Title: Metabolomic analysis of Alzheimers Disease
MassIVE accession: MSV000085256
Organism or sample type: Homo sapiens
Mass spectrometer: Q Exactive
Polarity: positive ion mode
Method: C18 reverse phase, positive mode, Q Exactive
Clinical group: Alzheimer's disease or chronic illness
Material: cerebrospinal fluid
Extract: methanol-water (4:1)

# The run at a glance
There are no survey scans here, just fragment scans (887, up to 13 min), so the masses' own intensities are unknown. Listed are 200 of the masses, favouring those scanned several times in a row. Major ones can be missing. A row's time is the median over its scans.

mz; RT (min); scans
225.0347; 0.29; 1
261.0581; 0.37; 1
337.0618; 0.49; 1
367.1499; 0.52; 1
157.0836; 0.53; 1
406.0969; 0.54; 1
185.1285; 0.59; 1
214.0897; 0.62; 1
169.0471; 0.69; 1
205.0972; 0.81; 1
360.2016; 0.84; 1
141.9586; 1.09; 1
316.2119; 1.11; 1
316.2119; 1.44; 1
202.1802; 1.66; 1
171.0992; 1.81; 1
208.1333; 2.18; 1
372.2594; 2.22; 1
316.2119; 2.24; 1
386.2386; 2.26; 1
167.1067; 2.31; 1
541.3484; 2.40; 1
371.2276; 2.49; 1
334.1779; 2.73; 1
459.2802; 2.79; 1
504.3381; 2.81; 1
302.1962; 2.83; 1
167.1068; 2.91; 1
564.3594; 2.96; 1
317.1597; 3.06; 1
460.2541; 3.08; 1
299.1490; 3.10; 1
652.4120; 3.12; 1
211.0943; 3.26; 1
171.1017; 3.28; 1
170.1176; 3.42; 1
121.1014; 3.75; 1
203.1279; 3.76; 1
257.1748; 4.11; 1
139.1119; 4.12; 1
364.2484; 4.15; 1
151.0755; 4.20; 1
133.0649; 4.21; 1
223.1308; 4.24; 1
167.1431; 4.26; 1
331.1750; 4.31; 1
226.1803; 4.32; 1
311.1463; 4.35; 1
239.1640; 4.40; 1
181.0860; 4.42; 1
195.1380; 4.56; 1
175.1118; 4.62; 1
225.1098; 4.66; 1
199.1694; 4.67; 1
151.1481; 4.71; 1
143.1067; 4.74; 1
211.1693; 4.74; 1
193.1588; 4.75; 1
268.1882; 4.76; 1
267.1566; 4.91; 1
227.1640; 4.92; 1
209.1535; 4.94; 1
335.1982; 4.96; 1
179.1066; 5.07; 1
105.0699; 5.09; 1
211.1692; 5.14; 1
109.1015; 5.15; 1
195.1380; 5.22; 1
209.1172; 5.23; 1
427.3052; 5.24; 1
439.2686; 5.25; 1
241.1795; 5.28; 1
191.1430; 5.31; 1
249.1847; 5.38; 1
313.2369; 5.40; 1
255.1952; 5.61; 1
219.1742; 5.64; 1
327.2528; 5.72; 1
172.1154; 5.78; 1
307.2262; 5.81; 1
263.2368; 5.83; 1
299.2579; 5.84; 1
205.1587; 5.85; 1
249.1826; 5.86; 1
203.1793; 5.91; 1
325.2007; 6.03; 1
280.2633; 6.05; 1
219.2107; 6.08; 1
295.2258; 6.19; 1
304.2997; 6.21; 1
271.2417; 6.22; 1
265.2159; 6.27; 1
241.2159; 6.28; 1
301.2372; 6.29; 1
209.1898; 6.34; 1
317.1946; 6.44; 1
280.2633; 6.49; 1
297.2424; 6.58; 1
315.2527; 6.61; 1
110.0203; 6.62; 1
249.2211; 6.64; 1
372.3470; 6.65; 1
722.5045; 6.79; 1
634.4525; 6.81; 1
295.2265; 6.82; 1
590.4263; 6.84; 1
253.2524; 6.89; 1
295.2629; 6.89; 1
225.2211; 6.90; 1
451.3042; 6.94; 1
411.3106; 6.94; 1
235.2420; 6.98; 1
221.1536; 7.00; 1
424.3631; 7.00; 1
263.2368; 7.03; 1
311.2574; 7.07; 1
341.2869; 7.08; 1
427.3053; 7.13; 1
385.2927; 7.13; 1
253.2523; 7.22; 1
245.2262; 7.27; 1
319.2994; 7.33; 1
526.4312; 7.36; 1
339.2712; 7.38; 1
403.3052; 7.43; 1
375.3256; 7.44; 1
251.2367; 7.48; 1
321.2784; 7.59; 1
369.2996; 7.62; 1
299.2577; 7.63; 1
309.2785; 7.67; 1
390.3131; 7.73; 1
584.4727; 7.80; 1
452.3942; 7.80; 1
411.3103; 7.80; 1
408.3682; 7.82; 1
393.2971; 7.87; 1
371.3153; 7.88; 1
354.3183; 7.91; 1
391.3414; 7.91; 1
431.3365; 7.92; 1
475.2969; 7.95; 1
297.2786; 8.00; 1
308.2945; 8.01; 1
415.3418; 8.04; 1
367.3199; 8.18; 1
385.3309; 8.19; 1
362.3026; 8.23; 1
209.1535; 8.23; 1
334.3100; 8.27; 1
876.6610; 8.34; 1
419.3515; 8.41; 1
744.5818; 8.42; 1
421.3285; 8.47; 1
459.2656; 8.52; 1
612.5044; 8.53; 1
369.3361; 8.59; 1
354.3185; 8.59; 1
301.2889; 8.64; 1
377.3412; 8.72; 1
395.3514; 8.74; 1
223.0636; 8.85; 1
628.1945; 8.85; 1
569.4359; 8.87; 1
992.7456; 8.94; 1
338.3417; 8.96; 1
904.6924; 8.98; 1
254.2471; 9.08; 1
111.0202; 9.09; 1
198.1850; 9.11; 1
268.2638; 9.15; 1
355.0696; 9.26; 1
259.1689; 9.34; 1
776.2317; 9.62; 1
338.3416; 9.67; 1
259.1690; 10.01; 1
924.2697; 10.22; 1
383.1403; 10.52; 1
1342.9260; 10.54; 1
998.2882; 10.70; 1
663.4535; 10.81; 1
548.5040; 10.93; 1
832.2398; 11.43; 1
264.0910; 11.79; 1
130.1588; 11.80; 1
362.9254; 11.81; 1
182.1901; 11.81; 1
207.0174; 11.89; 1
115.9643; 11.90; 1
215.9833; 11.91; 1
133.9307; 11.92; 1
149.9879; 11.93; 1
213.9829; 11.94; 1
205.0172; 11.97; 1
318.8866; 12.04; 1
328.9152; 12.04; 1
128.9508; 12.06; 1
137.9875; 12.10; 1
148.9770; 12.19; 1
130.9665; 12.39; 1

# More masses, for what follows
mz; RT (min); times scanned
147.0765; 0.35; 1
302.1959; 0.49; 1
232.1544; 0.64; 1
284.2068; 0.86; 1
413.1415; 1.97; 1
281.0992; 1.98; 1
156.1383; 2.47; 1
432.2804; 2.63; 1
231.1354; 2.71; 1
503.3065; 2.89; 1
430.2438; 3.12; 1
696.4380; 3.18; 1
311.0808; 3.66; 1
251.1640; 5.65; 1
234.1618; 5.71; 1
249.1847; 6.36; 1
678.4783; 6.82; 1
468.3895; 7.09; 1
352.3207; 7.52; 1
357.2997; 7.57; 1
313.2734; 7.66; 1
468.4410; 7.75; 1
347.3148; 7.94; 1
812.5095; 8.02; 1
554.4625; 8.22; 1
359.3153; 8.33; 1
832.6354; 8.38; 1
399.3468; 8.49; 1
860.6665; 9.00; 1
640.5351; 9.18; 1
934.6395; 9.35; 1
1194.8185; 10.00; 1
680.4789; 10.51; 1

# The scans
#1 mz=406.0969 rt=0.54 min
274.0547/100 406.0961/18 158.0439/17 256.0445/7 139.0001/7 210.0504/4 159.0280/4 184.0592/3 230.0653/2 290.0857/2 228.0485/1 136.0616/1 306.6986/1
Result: Fragments: 274.0547 C8H13NNaO8+, 139.0001 C4H4NaO4+. Likely S-N6-succinyladenosine, O=C(O)CC(Nc1ncnc2c1ncn2C1OC(CO)C(O)C1O)C(=O)O (C14H17N5O8, [M+Na]+). Confidence 0.87. Likely class: Purine nucleosides.
Chance of each structure for C14H17N5O8 [M+Na]+:
- 87% S-N6-succinyladenosine, O=C(O)CC(Nc1ncnc2c1ncn2C1OC(CO)C(O)C1O)C(=O)O
- 13% something else

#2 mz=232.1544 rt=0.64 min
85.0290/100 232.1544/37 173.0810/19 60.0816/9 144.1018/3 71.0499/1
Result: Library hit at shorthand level: CAR 4:0 | C11H22NO4 | [M]+. Branching and the place of the chain on the backbone are not determined. Class: acylcarnitine.

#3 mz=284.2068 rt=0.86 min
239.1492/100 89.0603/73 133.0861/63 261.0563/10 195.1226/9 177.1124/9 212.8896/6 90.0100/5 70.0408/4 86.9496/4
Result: [M+NH4]+ of C12H26O6; best candidate, uncertain: 3,6,9,12,15-Pentaoxaheptadecan-1-ol, CCOCCOCCOCCOCCOCCO. Confidence 0.54. Likely class: Organooxygen compounds.
Chance of each structure for C12H26O6 [M+NH4]+:
- 54% 3,6,9,12,15-Pentaoxaheptadecan-1-ol, CCOCCOCCOCCOCCOCCO
- 46% something else

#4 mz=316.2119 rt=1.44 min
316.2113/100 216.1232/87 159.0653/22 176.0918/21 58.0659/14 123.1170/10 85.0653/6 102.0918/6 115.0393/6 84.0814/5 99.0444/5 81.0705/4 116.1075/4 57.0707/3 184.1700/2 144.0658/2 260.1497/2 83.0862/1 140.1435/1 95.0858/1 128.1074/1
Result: [M+H]+ of C16H29NO5; best candidate, uncertain: COC(=O)CCC(=O)OCCN1C(C)(C)CC(O)CC1(C)C. Confidence 0.65.
Chance of each structure for C16H29NO5 [M+H]+:
- 65% COC(=O)CCC(=O)OCCN1C(C)(C)CC(O)CC1(C)C
- 6% C=C(CC(=O)OC)OOCCN1C(C)(C)CC(O)CC1(C)C
- 3% COC(=O)CCC(=O)OCCN1C(C)(C)CCC(O)C1(C)C
- 26% something else

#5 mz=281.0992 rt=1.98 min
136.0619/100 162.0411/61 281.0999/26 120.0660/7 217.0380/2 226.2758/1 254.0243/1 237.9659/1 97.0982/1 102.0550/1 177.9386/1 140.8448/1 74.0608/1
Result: [M+H]+ of C10H12N6O4; best candidate, uncertain: 3-hydroxy-2-(7H-purin-6-ylcarbamoylamino)butanoic acid, CC(O)C(NC(=O)Nc1ncnc2nc[nH]c12)C(=O)O. Confidence 0.66.
Chance of each structure for C10H12N6O4 [M+H]+:
- 66% 3-hydroxy-2-(7H-purin-6-ylcarbamoylamino)butanoic acid, CC(O)C(NC(=O)Nc1ncnc2nc[nH]c12)C(=O)O
- 34% something else

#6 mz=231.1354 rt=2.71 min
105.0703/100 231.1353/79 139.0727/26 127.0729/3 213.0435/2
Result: [M+H]+ of C11H14N6; best candidate, uncertain: 2-N-[(2-methylphenyl)methyl]-1,3,5-triazine-2,4,6-triamine, Cc1ccccc1CNc1nc(N)nc(N)n1. Confidence 0.51. Likely class: Benzene and substituted derivatives.
Chance of each structure for C11H14N6 [M+H]+:
- 51% 2-N-[(2-methylphenyl)methyl]-1,3,5-triazine-2,4,6-triamine, Cc1ccccc1CNc1nc(N)nc(N)n1
- 4% 2-N-[(4-methylphenyl)methyl]-1,3,5-triazine-2,4,6-triamine, Cc1ccc(CNc2nc(N)nc(N)n2)cc1
- 45% something else

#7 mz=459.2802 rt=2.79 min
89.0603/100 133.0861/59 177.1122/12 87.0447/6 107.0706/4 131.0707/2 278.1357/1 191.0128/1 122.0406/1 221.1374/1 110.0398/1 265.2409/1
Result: Best structure, with high confidence: decaethylene glycol, OCCOCCOCCOCCOCCOCCOCCOCCOCCOCCO (C20H42O11, [M+H]+). Confidence 0.92. Likely class: Organooxygen compounds.
Chance of each structure for C20H42O11 [M+H]+:
- 92% decaethylene glycol, OCCOCCOCCOCCOCCOCCOCCOCCOCCOCCO
- 8% something else

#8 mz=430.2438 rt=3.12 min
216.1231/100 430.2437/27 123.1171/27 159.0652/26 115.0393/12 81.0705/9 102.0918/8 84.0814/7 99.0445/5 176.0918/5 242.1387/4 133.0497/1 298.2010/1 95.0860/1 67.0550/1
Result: Likely COC(=O)CCC(=O)OCCN1C(C)(C)CC(OC(=O)CCC(=O)OC)CC1(C)C (C21H35NO8, [M+H]+). Confidence 0.78. Likely class: Carboxylic acids and derivatives.
Chance of each structure for C21H35NO8 [M+H]+:
- 78% COC(=O)CCC(=O)OCCN1C(C)(C)CC(OC(=O)CCC(=O)OC)CC1(C)C
- 22% something else

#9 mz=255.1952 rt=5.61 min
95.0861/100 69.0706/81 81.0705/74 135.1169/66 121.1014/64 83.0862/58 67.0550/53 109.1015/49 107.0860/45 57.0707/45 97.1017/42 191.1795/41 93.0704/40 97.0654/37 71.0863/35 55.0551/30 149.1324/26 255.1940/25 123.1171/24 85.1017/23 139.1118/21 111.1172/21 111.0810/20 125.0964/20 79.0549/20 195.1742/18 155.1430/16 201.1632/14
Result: [M+H-H2O]+ of C15H28O4; a weak lead is 14-methoxy-14-oxotetradecanoic acid, COC(=O)CCCCCCCCCCCCC(=O)O or something close to it. Confidence 0.51.
Chance of each structure for C15H28O4 [M+H-H2O]+:
- 37% 14-methoxy-14-oxotetradecanoic acid, COC(=O)CCCCCCCCCCCCC(=O)O
- 63% something else

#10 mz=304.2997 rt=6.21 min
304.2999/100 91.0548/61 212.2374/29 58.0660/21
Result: [M]+ of C21H38N: Benzododecinium, CCCCCCCCCCCC[N+](C)(C)Cc1ccccc1, or an isomer much like it. Confidence 0.97. Likely class: Benzene and substituted derivatives.

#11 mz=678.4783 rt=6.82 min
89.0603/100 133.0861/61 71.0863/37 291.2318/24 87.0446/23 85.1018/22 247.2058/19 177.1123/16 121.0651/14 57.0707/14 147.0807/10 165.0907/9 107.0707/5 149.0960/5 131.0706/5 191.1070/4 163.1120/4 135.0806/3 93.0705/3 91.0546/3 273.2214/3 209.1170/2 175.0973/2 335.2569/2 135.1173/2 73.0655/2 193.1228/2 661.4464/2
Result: [M+NH4]+ of C35H64O11; a weak lead is CCCCCCCCCc1ccc(OCCOCCOCCOCCOCCOCCOCCOCCOCCOCCO)cc1 or something close to it. Confidence 0.52.
Chance of each structure for C35H64O11 [M+NH4]+:
- 18% CCCCCCCCCc1ccc(OCCOCCOCCOCCOCCOCCOCCOCCOCCOCCO)cc1
- 14% CCCCCCC(C)(C)c1ccc(OCCOCCOCCOCCOCCOCCOCCOCCOCCOCCO)cc1
- 6% CC(C)CC(C)CC(C)c1ccc(OCCOCCOCCOCCOCCOCCOCCOCCOCCOCCO)cc1
- 62% something else

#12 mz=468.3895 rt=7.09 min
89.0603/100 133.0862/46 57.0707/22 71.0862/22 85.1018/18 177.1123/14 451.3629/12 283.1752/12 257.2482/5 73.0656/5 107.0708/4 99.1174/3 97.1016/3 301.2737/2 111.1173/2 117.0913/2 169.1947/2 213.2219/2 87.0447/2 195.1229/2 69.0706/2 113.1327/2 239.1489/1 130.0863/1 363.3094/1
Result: [M+NH4]+ of C24H50O7; a weak lead is Hexaethylene glycol monododecyl ether, CCCCCCCCCCCCOCCOCCOCCOCCOCCOCCO or something close to it. Confidence 0.57. Likely class: Organooxygen compounds.

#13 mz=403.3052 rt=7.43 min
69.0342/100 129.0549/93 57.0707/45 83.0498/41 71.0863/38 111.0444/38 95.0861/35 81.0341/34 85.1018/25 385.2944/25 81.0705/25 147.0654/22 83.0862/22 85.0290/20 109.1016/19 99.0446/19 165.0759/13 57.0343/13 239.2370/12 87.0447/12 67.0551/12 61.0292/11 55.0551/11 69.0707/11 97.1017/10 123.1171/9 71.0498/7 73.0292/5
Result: [M+H]+ of C22H42O6; a weak lead is Span 40, CCCCCCCCCCCCCCCC(=O)OCC(O)C1OCC(O)C1O or something close to it. Confidence 0.66. Likely class: Fatty Acyls.

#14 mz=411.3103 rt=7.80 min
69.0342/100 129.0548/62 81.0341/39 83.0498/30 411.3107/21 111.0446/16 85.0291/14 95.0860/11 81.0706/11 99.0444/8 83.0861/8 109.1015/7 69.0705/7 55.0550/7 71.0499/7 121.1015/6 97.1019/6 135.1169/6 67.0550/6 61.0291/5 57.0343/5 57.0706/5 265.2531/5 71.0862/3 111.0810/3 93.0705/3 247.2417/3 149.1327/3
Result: Assigned product ions: 129.0548 C6H9O3+, 83.0498 C5H7O+, 81.0341 C5H5O+, 69.0342 C4H5O+. [M+H-H2O]+ of C24H44O6; a weak lead is Sorbitan monooleate, CCCCCCCCC=CCCCCCCCC(=O)OCC(O)C1OCC(O)C1O or something close to it. Confidence 0.52.
Chance of each structure:
- 42% Sorbitan monooleate, CCCCCCCCC=CCCCCCCCC(=O)OCC(O)C1OCC(O)C1O as [M+H-H2O]+
- 22% CCCCCCCCC=CCCCCCCCC(=O)OC1COC2C(O)COC12 as [M+H]+
- 5% CCCCCCCCC=CCCCCCCCC(=O)OC(CO)C1OCC(O)C1O as [M+H-H2O]+
- 31% something else

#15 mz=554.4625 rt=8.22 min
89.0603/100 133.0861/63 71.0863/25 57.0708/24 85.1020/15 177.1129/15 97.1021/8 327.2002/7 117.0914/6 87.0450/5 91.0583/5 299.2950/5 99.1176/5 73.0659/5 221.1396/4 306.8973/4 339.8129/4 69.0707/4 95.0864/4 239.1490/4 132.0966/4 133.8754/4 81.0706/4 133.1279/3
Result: [M+NH4]+ of C29H60O8; a weak lead is CCCCCCCCCCCCCCCOCCOCCOCCOCCOCCOCCOCCO or something close to it. Confidence 0.64. Likely class: Organooxygen compounds.

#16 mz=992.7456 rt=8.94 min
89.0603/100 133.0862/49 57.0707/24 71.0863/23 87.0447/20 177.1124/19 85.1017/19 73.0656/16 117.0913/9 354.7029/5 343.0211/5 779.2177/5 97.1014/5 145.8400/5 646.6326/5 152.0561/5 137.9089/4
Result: Assigned product ions: 133.0862 C6H13O3+, 89.0603 C4H9O2+, 57.0707 C4H9+. [M+NH4]+ of C50H102O17; a weak lead is CCCCCCCCCCCCCCCCCCOCCOCCOCCOCCOCCOCCOCCOCCOCCOCCOCCOCCOCCOCCOCCOCCO or something close to it. Confidence 0.52.
Chance of each structure for C50H102O17 [M+NH4]+:
- 40% CCCCCCCCCCCCCCCCCCOCCOCCOCCOCCOCCOCCOCCOCCOCCOCCOCCOCCOCCOCCOCCOCCO
- 7% CC(C)CCCCCCCCCCCCCCCOCCOCCOCCOCCOCCOCCOCCOCCOCCOCCOCCOCCOCCOCCOCCOCCO
- 53% something else

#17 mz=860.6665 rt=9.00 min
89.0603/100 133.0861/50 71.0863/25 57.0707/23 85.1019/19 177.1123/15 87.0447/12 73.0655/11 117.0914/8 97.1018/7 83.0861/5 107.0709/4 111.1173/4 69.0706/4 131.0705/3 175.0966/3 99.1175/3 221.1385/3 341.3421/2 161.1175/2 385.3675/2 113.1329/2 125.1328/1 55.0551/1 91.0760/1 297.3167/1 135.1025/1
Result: [M+NH4]+ of C44H90O14; a weak lead is CCCCCCCCCCCCCCCCCCOCCOCCOCCOCCOCCOCCOCCOCCOCCOCCOCCOCCOCCO or something close to it. Confidence 0.58. Likely class: Organooxygen compounds.

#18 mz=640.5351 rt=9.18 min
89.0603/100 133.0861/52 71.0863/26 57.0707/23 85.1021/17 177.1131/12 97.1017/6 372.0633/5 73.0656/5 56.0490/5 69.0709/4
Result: [M+NH4]+ of C34H70O9; a weak lead is CCCCCCCCCCCCCCCCCCOCCOCCOCCOCCOCCOCCOCCOCCO or something close to it. Confidence 0.62. Likely class: Organooxygen compounds.

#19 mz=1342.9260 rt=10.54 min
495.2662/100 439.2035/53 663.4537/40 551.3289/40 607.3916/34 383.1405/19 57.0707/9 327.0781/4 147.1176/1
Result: Likely Tris(2,4-di-tert-butylphenyl)phosphate, CC(C)(C)c1ccc(OP(=O)(Oc2ccc(C(C)(C)C)cc2C(C)(C)C)Oc2ccc(C(C)(C)C)cc2C(C)(C)C)c(C(C)(C)C)c1 (C42H63O4P, [2M+NH4]+). Confidence 0.80. Likely class: Organic phosphoric acids and derivatives. This ion alone may not settle the call.

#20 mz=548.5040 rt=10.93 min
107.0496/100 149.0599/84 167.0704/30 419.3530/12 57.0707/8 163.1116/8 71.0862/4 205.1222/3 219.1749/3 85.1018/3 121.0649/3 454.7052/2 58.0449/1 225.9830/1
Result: Fragments: 167.0704 C9H11O3+, 149.0599 C9H9O2+, 107.0496 C7H7O+. Likely Irganox 1076, CCCCCCCCCCCCCCCCCCOC(=O)CCc1cc(C(C)(C)C)c(O)c(C(C)(C)C)c1 or a close isomer (C35H62O3, [M+NH4]+). Confidence 0.83. Likely class: Fatty Acyls.

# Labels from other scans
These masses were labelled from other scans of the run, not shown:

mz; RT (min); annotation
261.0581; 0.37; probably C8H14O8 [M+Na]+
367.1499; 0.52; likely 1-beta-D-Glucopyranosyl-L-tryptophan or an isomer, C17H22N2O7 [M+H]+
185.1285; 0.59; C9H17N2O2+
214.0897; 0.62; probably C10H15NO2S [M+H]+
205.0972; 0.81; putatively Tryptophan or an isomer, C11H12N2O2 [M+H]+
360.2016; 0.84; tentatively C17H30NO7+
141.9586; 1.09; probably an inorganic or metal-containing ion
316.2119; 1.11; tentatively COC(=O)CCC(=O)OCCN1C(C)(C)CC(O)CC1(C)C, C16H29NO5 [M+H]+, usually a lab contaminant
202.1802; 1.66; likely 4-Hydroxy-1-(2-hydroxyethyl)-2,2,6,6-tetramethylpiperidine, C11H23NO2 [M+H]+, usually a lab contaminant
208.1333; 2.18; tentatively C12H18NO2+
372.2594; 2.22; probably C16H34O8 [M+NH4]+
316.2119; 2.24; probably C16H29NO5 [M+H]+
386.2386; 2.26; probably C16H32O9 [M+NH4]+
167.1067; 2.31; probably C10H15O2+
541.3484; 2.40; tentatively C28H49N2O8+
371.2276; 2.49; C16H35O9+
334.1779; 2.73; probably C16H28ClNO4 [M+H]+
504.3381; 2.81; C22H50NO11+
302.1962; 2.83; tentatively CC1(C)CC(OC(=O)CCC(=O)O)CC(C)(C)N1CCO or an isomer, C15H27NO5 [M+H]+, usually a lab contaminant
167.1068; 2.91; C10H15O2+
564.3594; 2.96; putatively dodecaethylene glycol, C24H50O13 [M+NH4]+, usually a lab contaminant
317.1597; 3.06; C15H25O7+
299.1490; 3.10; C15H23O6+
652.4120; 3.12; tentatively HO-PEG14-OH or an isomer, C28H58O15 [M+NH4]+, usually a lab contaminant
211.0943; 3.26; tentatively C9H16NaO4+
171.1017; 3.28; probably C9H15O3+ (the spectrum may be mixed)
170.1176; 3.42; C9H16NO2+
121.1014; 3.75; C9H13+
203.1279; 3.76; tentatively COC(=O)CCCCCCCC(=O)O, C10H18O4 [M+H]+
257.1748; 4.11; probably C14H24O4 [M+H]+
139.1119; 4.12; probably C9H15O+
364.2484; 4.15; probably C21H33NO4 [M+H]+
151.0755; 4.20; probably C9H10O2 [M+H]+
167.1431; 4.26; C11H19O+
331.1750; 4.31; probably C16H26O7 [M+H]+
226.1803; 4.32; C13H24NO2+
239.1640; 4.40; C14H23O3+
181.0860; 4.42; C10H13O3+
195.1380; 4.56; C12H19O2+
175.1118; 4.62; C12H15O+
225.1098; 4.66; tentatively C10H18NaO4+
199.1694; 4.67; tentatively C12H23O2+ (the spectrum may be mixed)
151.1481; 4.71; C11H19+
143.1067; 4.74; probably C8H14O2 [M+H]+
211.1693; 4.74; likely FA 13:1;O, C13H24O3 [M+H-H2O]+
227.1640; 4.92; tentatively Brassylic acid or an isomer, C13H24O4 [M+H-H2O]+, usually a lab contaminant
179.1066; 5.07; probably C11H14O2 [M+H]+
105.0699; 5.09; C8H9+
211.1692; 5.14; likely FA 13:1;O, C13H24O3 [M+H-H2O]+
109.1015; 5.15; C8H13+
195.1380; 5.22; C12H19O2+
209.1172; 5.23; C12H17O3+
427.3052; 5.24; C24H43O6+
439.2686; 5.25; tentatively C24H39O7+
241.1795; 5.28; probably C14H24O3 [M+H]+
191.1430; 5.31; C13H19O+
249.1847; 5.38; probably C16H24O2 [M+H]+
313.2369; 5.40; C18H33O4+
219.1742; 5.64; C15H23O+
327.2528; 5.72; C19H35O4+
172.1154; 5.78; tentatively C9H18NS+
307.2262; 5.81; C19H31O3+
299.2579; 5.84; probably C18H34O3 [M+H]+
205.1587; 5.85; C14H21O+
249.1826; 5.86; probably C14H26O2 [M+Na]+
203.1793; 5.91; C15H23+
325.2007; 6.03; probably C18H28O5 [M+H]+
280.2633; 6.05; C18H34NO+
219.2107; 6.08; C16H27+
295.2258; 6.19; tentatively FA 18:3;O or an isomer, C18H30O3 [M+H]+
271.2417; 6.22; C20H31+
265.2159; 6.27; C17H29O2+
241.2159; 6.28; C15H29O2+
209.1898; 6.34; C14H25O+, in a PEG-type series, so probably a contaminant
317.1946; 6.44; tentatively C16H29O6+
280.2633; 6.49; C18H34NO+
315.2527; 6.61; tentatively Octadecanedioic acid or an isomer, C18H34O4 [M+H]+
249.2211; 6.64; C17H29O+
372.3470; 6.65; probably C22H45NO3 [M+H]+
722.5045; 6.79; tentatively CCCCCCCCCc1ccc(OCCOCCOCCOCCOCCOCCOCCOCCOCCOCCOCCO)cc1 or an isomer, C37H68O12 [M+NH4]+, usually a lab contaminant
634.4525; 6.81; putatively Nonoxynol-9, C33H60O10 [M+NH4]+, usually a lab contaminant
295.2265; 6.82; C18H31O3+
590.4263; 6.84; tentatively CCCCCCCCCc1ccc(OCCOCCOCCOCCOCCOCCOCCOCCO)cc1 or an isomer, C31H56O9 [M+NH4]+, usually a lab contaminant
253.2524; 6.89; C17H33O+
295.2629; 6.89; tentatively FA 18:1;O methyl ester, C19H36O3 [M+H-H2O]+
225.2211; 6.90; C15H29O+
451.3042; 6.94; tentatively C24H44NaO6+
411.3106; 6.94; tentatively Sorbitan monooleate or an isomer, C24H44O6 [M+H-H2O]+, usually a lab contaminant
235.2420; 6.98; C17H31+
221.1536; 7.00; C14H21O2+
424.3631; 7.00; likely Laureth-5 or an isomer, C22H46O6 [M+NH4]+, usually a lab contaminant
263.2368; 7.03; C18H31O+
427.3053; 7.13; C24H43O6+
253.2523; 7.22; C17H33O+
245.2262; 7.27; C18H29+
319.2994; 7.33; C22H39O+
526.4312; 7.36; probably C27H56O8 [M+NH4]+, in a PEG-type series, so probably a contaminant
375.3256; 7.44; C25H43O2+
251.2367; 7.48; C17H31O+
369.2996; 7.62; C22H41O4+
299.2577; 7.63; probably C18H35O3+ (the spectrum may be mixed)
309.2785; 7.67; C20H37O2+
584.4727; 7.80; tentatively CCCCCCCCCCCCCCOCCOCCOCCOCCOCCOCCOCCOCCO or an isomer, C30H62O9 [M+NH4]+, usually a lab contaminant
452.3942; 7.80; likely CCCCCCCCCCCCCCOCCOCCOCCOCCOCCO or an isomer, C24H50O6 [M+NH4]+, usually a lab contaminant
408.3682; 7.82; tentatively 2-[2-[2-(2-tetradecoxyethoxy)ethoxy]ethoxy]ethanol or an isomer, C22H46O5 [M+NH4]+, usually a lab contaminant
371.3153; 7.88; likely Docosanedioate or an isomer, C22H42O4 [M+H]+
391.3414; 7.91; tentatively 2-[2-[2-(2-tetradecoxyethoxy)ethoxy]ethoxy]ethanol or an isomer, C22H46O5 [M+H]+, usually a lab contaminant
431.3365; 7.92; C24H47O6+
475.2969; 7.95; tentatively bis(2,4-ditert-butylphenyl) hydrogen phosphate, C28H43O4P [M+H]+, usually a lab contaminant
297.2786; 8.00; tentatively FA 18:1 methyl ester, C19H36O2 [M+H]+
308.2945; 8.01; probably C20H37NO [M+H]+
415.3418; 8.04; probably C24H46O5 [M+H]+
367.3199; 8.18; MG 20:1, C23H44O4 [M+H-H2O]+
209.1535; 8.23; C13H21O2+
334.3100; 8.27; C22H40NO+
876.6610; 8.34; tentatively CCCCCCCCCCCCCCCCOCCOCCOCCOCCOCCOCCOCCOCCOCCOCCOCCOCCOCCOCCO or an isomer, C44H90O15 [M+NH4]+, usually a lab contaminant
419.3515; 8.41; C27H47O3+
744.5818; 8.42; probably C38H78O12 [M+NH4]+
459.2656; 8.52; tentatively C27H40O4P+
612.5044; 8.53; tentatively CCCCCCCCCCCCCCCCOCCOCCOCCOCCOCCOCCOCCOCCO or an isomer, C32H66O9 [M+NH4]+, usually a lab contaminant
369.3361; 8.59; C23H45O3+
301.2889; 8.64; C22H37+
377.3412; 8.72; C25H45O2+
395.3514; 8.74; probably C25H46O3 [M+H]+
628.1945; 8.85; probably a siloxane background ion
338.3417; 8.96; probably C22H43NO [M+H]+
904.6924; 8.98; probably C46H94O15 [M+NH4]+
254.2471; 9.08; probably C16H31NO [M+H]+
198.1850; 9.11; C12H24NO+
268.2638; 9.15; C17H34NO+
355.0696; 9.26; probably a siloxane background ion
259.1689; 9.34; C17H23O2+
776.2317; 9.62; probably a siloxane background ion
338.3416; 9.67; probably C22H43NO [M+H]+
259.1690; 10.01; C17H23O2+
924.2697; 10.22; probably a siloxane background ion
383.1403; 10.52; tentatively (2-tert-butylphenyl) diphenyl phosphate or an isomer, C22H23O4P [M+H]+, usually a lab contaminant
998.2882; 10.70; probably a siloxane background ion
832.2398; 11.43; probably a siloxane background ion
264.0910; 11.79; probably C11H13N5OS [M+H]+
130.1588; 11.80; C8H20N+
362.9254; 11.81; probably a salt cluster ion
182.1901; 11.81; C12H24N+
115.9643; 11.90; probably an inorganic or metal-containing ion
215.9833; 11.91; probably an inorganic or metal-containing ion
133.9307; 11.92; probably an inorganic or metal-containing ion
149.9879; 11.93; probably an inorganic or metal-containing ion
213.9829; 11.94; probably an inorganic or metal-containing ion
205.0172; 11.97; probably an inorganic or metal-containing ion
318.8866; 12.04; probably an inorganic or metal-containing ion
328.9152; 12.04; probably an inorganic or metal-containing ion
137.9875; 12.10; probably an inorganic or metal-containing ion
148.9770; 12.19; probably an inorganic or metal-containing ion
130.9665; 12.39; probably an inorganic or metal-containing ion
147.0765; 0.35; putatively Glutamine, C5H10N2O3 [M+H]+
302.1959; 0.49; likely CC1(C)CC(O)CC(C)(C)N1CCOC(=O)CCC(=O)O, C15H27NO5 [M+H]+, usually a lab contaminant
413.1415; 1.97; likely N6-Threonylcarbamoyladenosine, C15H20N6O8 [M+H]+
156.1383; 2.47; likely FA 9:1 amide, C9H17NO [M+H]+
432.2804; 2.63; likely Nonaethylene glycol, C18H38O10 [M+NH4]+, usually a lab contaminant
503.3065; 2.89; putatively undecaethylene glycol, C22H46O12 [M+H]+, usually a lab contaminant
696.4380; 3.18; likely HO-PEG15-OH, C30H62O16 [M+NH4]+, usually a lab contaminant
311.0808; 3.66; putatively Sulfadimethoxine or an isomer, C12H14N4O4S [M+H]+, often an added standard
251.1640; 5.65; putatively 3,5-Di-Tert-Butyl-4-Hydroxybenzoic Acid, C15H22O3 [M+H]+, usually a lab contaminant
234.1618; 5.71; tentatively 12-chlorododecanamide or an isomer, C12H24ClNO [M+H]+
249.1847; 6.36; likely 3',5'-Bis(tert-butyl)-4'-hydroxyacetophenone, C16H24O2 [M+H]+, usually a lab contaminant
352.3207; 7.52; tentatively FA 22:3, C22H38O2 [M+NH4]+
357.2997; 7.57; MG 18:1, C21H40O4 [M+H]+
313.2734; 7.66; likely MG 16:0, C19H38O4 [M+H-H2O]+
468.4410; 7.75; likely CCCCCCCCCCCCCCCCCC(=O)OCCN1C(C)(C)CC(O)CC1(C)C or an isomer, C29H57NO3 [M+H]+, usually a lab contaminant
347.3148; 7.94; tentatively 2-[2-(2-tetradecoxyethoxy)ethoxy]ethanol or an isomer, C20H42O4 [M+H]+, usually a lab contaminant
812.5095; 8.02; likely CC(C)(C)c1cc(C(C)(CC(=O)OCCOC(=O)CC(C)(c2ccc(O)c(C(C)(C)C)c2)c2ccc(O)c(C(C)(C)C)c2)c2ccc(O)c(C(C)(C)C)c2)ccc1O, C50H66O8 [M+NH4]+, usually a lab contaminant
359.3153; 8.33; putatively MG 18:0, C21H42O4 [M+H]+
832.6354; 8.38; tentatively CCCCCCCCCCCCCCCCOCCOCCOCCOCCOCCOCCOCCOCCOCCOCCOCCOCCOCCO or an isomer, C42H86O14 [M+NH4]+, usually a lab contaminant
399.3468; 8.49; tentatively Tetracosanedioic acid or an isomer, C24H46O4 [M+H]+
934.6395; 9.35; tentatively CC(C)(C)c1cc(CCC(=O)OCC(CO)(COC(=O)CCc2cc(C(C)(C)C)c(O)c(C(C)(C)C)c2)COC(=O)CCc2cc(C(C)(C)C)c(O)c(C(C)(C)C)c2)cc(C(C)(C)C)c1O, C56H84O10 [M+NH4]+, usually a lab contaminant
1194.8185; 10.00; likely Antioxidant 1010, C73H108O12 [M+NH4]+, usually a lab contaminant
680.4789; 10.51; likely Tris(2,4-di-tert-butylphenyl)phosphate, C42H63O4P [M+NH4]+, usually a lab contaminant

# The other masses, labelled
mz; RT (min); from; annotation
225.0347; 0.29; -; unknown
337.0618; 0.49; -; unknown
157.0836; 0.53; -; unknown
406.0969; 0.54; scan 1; likely S-N6-succinyladenosine, C14H17N5O8 [M+Na]+
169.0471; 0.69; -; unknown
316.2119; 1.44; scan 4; tentatively COC(=O)CCC(=O)OCCN1C(C)(C)CC(O)CC1(C)C, C16H29NO5 [M+H]+, usually a lab contaminant
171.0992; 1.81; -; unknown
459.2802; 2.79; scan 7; decaethylene glycol, C20H42O11 [M+H]+, usually a lab contaminant
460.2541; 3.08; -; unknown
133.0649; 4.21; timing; probably [M+H-H2O]+ of the molecule that gives 151.0755 (C9H10O2)
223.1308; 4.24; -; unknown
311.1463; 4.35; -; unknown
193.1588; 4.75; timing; probably [M+H-2H2O]+ of the molecule that gives 211.1693 (likely FA 13:1;O)
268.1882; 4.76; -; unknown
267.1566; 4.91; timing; probably [M+Na]+ of the molecule that gives 227.1640 (tentatively Brassylic acid or an isomer), usually a lab contaminant
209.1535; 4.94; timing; probably [M+H-2H2O]+ of the molecule that gives 227.1640 (tentatively Brassylic acid or an isomer), usually a lab contaminant
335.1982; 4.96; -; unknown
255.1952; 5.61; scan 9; tentatively 14-methoxy-14-oxotetradecanoic acid or an isomer, C15H28O4 [M+H-H2O]+
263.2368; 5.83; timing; probably [M+H-2H2O]+ of the molecule that gives 299.2579 (C18H34O3)
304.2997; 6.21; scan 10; Benzododecinium or an isomer, C21H38N [M]+, usually a lab contaminant
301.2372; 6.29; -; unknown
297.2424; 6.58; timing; probably [M+H-H2O]+ of the molecule that gives 315.2527 (tentatively Octadecanedioic acid or an isomer)
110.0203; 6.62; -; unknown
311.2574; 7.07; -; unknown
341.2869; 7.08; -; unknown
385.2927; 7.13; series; likely a PEG-type polymer or detergent, in a series 44.026 Da apart in neutral mass
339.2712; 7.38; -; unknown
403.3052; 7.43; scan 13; tentatively Span 40 or an isomer, C22H42O6 [M+H]+, usually a lab contaminant
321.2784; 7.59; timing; probably [M+H-2H2O]+ of the molecule that gives 357.2997 (MG 18:1)
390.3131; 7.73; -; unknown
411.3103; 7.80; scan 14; tentatively Sorbitan monooleate or an isomer, C24H44O6 [M+H-H2O]+, usually a lab contaminant
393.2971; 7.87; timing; probably [M+Na]+ of the molecule that gives 371.3153 (likely Docosanedioate or an isomer)
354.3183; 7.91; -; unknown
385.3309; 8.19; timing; probably [M+H]+ of the molecule that gives 367.3199 (MG 20:1)
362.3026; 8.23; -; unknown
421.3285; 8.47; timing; probably [M+Na]+ of the molecule that gives 399.3468 (tentatively Tetracosanedioic acid or an isomer)
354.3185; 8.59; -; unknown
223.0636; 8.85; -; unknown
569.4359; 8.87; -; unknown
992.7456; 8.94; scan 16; tentatively CCCCCCCCCCCCCCCCCCOCCOCCOCCOCCOCCOCCOCCOCCOCCOCCOCCOCCOCCOCCOCCOCCO or an isomer, C50H102O17 [M+NH4]+, usually a lab contaminant
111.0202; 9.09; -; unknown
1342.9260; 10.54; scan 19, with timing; probably [2M+NH4]+ of the molecule that gives 680.4789 (likely Tris(2,4-di-tert-butylphenyl)phosphate), usually a lab contaminant
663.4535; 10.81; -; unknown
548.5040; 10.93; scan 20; likely Irganox 1076 or an isomer, C35H62O3 [M+NH4]+, usually a lab contaminant
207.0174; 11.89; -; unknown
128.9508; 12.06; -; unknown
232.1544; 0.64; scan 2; putatively CAR 4:0, C11H22NO4 [M]+
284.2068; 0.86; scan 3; tentatively 3,6,9,12,15-Pentaoxaheptadecan-1-ol, C12H26O6 [M+NH4]+, usually a lab contaminant
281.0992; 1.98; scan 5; tentatively 3-hydroxy-2-(7H-purin-6-ylcarbamoylamino)butanoic acid, C10H12N6O4 [M+H]+
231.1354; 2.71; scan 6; tentatively 2-N-[(2-methylphenyl)methyl]-1,3,5-triazine-2,4,6-triamine, C11H14N6 [M+H]+
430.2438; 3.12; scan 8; likely COC(=O)CCC(=O)OCCN1C(C)(C)CC(OC(=O)CCC(=O)OC)CC1(C)C, C21H35NO8 [M+H]+, usually a lab contaminant
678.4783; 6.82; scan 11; tentatively CCCCCCCCCc1ccc(OCCOCCOCCOCCOCCOCCOCCOCCOCCOCCO)cc1 or an isomer, C35H64O11 [M+NH4]+, usually a lab contaminant
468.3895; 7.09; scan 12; tentatively Hexaethylene glycol monododecyl ether or an isomer, C24H50O7 [M+NH4]+, usually a lab contaminant
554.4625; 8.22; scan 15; tentatively CCCCCCCCCCCCCCCOCCOCCOCCOCCOCCOCCOCCO or an isomer, C29H60O8 [M+NH4]+, usually a lab contaminant
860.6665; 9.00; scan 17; tentatively CCCCCCCCCCCCCCCCCCOCCOCCOCCOCCOCCOCCOCCOCCOCCOCCOCCOCCOCCO or an isomer, C44H90O14 [M+NH4]+, usually a lab contaminant
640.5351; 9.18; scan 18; tentatively CCCCCCCCCCCCCCCCCCOCCOCCOCCOCCOCCOCCOCCOCCO or an isomer, C34H70O9 [M+NH4]+, usually a lab contaminant

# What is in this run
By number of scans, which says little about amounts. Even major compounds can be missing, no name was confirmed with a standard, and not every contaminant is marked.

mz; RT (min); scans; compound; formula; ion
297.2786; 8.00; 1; tentatively FA 18:1 methyl ester; C19H36O2; [M+H]+
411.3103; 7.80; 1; tentatively Sorbitan monooleate or an isomer, usually a lab contaminant; C24H44O6; [M+H-H2O]+
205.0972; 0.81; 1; putatively Tryptophan or an isomer; C11H12N2O2; [M+H]+
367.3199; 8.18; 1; MG 20:1; C23H44O4; [M+H-H2O]+
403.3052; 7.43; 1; tentatively Span 40 or an isomer, usually a lab contaminant; C22H42O6; [M+H]+
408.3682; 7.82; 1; tentatively 2-[2-[2-(2-tetradecoxyethoxy)ethoxy]ethoxy]ethanol or an isomer, usually a lab contaminant; C22H46O5; [M+NH4]+
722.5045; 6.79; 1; tentatively CCCCCCCCCc1ccc(OCCOCCOCCOCCOCCOCCOCCOCCOCCOCCOCCO)cc1 or an isomer, usually a lab contaminant; C37H68O12; [M+NH4]+
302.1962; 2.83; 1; tentatively CC1(C)CC(OC(=O)CCC(=O)O)CC(C)(C)N1CCO or an isomer, usually a lab contaminant; C15H27NO5; [M+H]+
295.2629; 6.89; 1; tentatively FA 18:1;O methyl ester; C19H36O3; [M+H-H2O]+
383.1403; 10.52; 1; tentatively (2-tert-butylphenyl) diphenyl phosphate or an isomer, usually a lab contaminant; C22H23O4P; [M+H]+
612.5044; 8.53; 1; tentatively CCCCCCCCCCCCCCCCOCCOCCOCCOCCOCCOCCOCCOCCO or an isomer, usually a lab contaminant; C32H66O9; [M+NH4]+
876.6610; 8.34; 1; tentatively CCCCCCCCCCCCCCCCOCCOCCOCCOCCOCCOCCOCCOCCOCCOCCOCCOCCOCCOCCO or an isomer, usually a lab contaminant; C44H90O15; [M+NH4]+
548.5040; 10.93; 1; likely Irganox 1076 or an isomer, usually a lab contaminant; C35H62O3; [M+NH4]+
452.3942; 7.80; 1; likely CCCCCCCCCCCCCCOCCOCCOCCOCCOCCO or an isomer, usually a lab contaminant; C24H50O6; [M+NH4]+
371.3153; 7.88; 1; likely Docosanedioate or an isomer; C22H42O4; [M+H]+
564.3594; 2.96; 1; putatively dodecaethylene glycol, usually a lab contaminant; C24H50O13; [M+NH4]+
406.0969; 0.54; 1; likely S-N6-succinyladenosine; C14H17N5O8; [M+Na]+
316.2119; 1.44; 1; tentatively COC(=O)CCC(=O)OCCN1C(C)(C)CC(O)CC1(C)C, usually a lab contaminant; C16H29NO5; [M+H]+
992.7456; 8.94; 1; tentatively CCCCCCCCCCCCCCCCCCOCCOCCOCCOCCOCCOCCOCCOCCOCCOCCOCCOCCOCCOCCOCCOCCO or an isomer, usually a lab contaminant; C50H102O17; [M+NH4]+
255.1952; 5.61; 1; tentatively 14-methoxy-14-oxotetradecanoic acid or an isomer; C15H28O4; [M+H-H2O]+
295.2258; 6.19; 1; tentatively FA 18:3;O or an isomer; C18H30O3; [M+H]+
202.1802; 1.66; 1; likely 4-Hydroxy-1-(2-hydroxyethyl)-2,2,6,6-tetramethylpiperidine, usually a lab contaminant; C11H23NO2; [M+H]+
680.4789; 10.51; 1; likely Tris(2,4-di-tert-butylphenyl)phosphate, usually a lab contaminant; C42H63O4P; [M+NH4]+
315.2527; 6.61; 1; tentatively Octadecanedioic acid or an isomer; C18H34O4; [M+H]+
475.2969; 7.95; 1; tentatively bis(2,4-ditert-butylphenyl) hydrogen phosphate, usually a lab contaminant; C28H43O4P; [M+H]+
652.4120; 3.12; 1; tentatively HO-PEG14-OH or an isomer, usually a lab contaminant; C28H58O15; [M+NH4]+
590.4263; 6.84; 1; tentatively CCCCCCCCCc1ccc(OCCOCCOCCOCCOCCOCCOCCOCCO)cc1 or an isomer, usually a lab contaminant; C31H56O9; [M+NH4]+
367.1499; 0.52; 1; likely 1-beta-D-Glucopyranosyl-L-tryptophan or an isomer; C17H22N2O7; [M+H]+
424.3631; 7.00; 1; likely Laureth-5 or an isomer, usually a lab contaminant; C22H46O6; [M+NH4]+
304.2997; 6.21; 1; Benzododecinium or an isomer, usually a lab contaminant; C21H38N; [M]+
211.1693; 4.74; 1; likely FA 13:1;O; C13H24O3; [M+H-H2O]+
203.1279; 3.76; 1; tentatively COC(=O)CCCCCCCC(=O)O; C10H18O4; [M+H]+
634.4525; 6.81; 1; putatively Nonoxynol-9, usually a lab contaminant; C33H60O10; [M+NH4]+
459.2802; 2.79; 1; decaethylene glycol, usually a lab contaminant; C20H42O11; [M+H]+
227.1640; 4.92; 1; tentatively Brassylic acid or an isomer, usually a lab contaminant; C13H24O4; [M+H-H2O]+
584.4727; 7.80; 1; tentatively CCCCCCCCCCCCCCOCCOCCOCCOCCOCCOCCOCCOCCO or an isomer, usually a lab contaminant; C30H62O9; [M+NH4]+
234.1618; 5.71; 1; tentatively 12-chlorododecanamide or an isomer; C12H24ClNO; [M+H]+
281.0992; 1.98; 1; tentatively 3-hydroxy-2-(7H-purin-6-ylcarbamoylamino)butanoic acid; C10H12N6O4; [M+H]+
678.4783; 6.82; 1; tentatively CCCCCCCCCc1ccc(OCCOCCOCCOCCOCCOCCOCCOCCOCCOCCO)cc1 or an isomer, usually a lab contaminant; C35H64O11; [M+NH4]+
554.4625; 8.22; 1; tentatively CCCCCCCCCCCCCCCOCCOCCOCCOCCOCCOCCOCCO or an isomer, usually a lab contaminant; C29H60O8; [M+NH4]+
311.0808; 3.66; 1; putatively Sulfadimethoxine or an isomer, often an added standard; C12H14N4O4S; [M+H]+
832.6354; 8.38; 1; tentatively CCCCCCCCCCCCCCCCOCCOCCOCCOCCOCCOCCOCCOCCOCCOCCOCCOCCOCCO or an isomer, usually a lab contaminant; C42H86O14; [M+NH4]+
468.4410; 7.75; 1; likely CCCCCCCCCCCCCCCCCC(=O)OCCN1C(C)(C)CC(O)CC1(C)C or an isomer, usually a lab contaminant; C29H57NO3; [M+H]+
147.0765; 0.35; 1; putatively Glutamine; C5H10N2O3; [M+H]+
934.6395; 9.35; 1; tentatively CC(C)(C)c1cc(CCC(=O)OCC(CO)(COC(=O)CCc2cc(C(C)(C)C)c(O)c(C(C)(C)C)c2)COC(=O)CCc2cc(C(C)(C)C)c(O)c(C(C)(C)C)c2)cc(C(C)(C)C)c1O, usually a lab contaminant; C56H84O10; [M+NH4]+
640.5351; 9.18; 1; tentatively CCCCCCCCCCCCCCCCCCOCCOCCOCCOCCOCCOCCOCCOCCO or an isomer, usually a lab contaminant; C34H70O9; [M+NH4]+
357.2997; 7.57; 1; MG 18:1; C21H40O4; [M+H]+
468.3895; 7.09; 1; tentatively Hexaethylene glycol monododecyl ether or an isomer, usually a lab contaminant; C24H50O7; [M+NH4]+
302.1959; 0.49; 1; likely CC1(C)CC(O)CC(C)(C)N1CCOC(=O)CCC(=O)O, usually a lab contaminant; C15H27NO5; [M+H]+
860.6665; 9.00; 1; tentatively CCCCCCCCCCCCCCCCCCOCCOCCOCCOCCOCCOCCOCCOCCOCCOCCOCCOCCOCCO or an isomer, usually a lab contaminant; C44H90O14; [M+NH4]+
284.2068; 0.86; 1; tentatively 3,6,9,12,15-Pentaoxaheptadecan-1-ol, usually a lab contaminant; C12H26O6; [M+NH4]+
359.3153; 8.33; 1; putatively MG 18:0; C21H42O4; [M+H]+
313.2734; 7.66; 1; likely MG 16:0; C19H38O4; [M+H-H2O]+
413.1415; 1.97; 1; likely N6-Threonylcarbamoyladenosine; C15H20N6O8; [M+H]+
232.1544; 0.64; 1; putatively CAR 4:0; C11H22NO4; [M]+
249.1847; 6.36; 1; likely 3',5'-Bis(tert-butyl)-4'-hydroxyacetophenone, usually a lab contaminant; C16H24O2; [M+H]+
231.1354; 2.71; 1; tentatively 2-N-[(2-methylphenyl)methyl]-1,3,5-triazine-2,4,6-triamine; C11H14N6; [M+H]+
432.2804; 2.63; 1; likely Nonaethylene glycol, usually a lab contaminant; C18H38O10; [M+NH4]+
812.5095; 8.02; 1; likely CC(C)(C)c1cc(C(C)(CC(=O)OCCOC(=O)CC(C)(c2ccc(O)c(C(C)(C)C)c2)c2ccc(O)c(C(C)(C)C)c2)c2ccc(O)c(C(C)(C)C)c2)ccc1O, usually a lab contaminant; C50H66O8; [M+NH4]+
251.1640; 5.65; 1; putatively 3,5-Di-Tert-Butyl-4-Hydroxybenzoic Acid, usually a lab contaminant; C15H22O3; [M+H]+
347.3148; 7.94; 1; tentatively 2-[2-(2-tetradecoxyethoxy)ethoxy]ethanol or an isomer, usually a lab contaminant; C20H42O4; [M+H]+
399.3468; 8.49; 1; tentatively Tetracosanedioic acid or an isomer; C24H46O4; [M+H]+
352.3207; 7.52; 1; tentatively FA 22:3; C22H38O2; [M+NH4]+
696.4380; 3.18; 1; likely HO-PEG15-OH, usually a lab contaminant; C30H62O16; [M+NH4]+
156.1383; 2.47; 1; likely FA 9:1 amide; C9H17NO; [M+H]+
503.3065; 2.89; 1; putatively undecaethylene glycol, usually a lab contaminant; C22H46O12; [M+H]+
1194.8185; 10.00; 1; likely Antioxidant 1010, usually a lab contaminant; C73H108O12; [M+NH4]+
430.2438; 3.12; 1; likely COC(=O)CCC(=O)OCCN1C(C)(C)CC(OC(=O)CCC(=O)OC)CC1(C)C, usually a lab contaminant; C21H35NO8; [M+H]+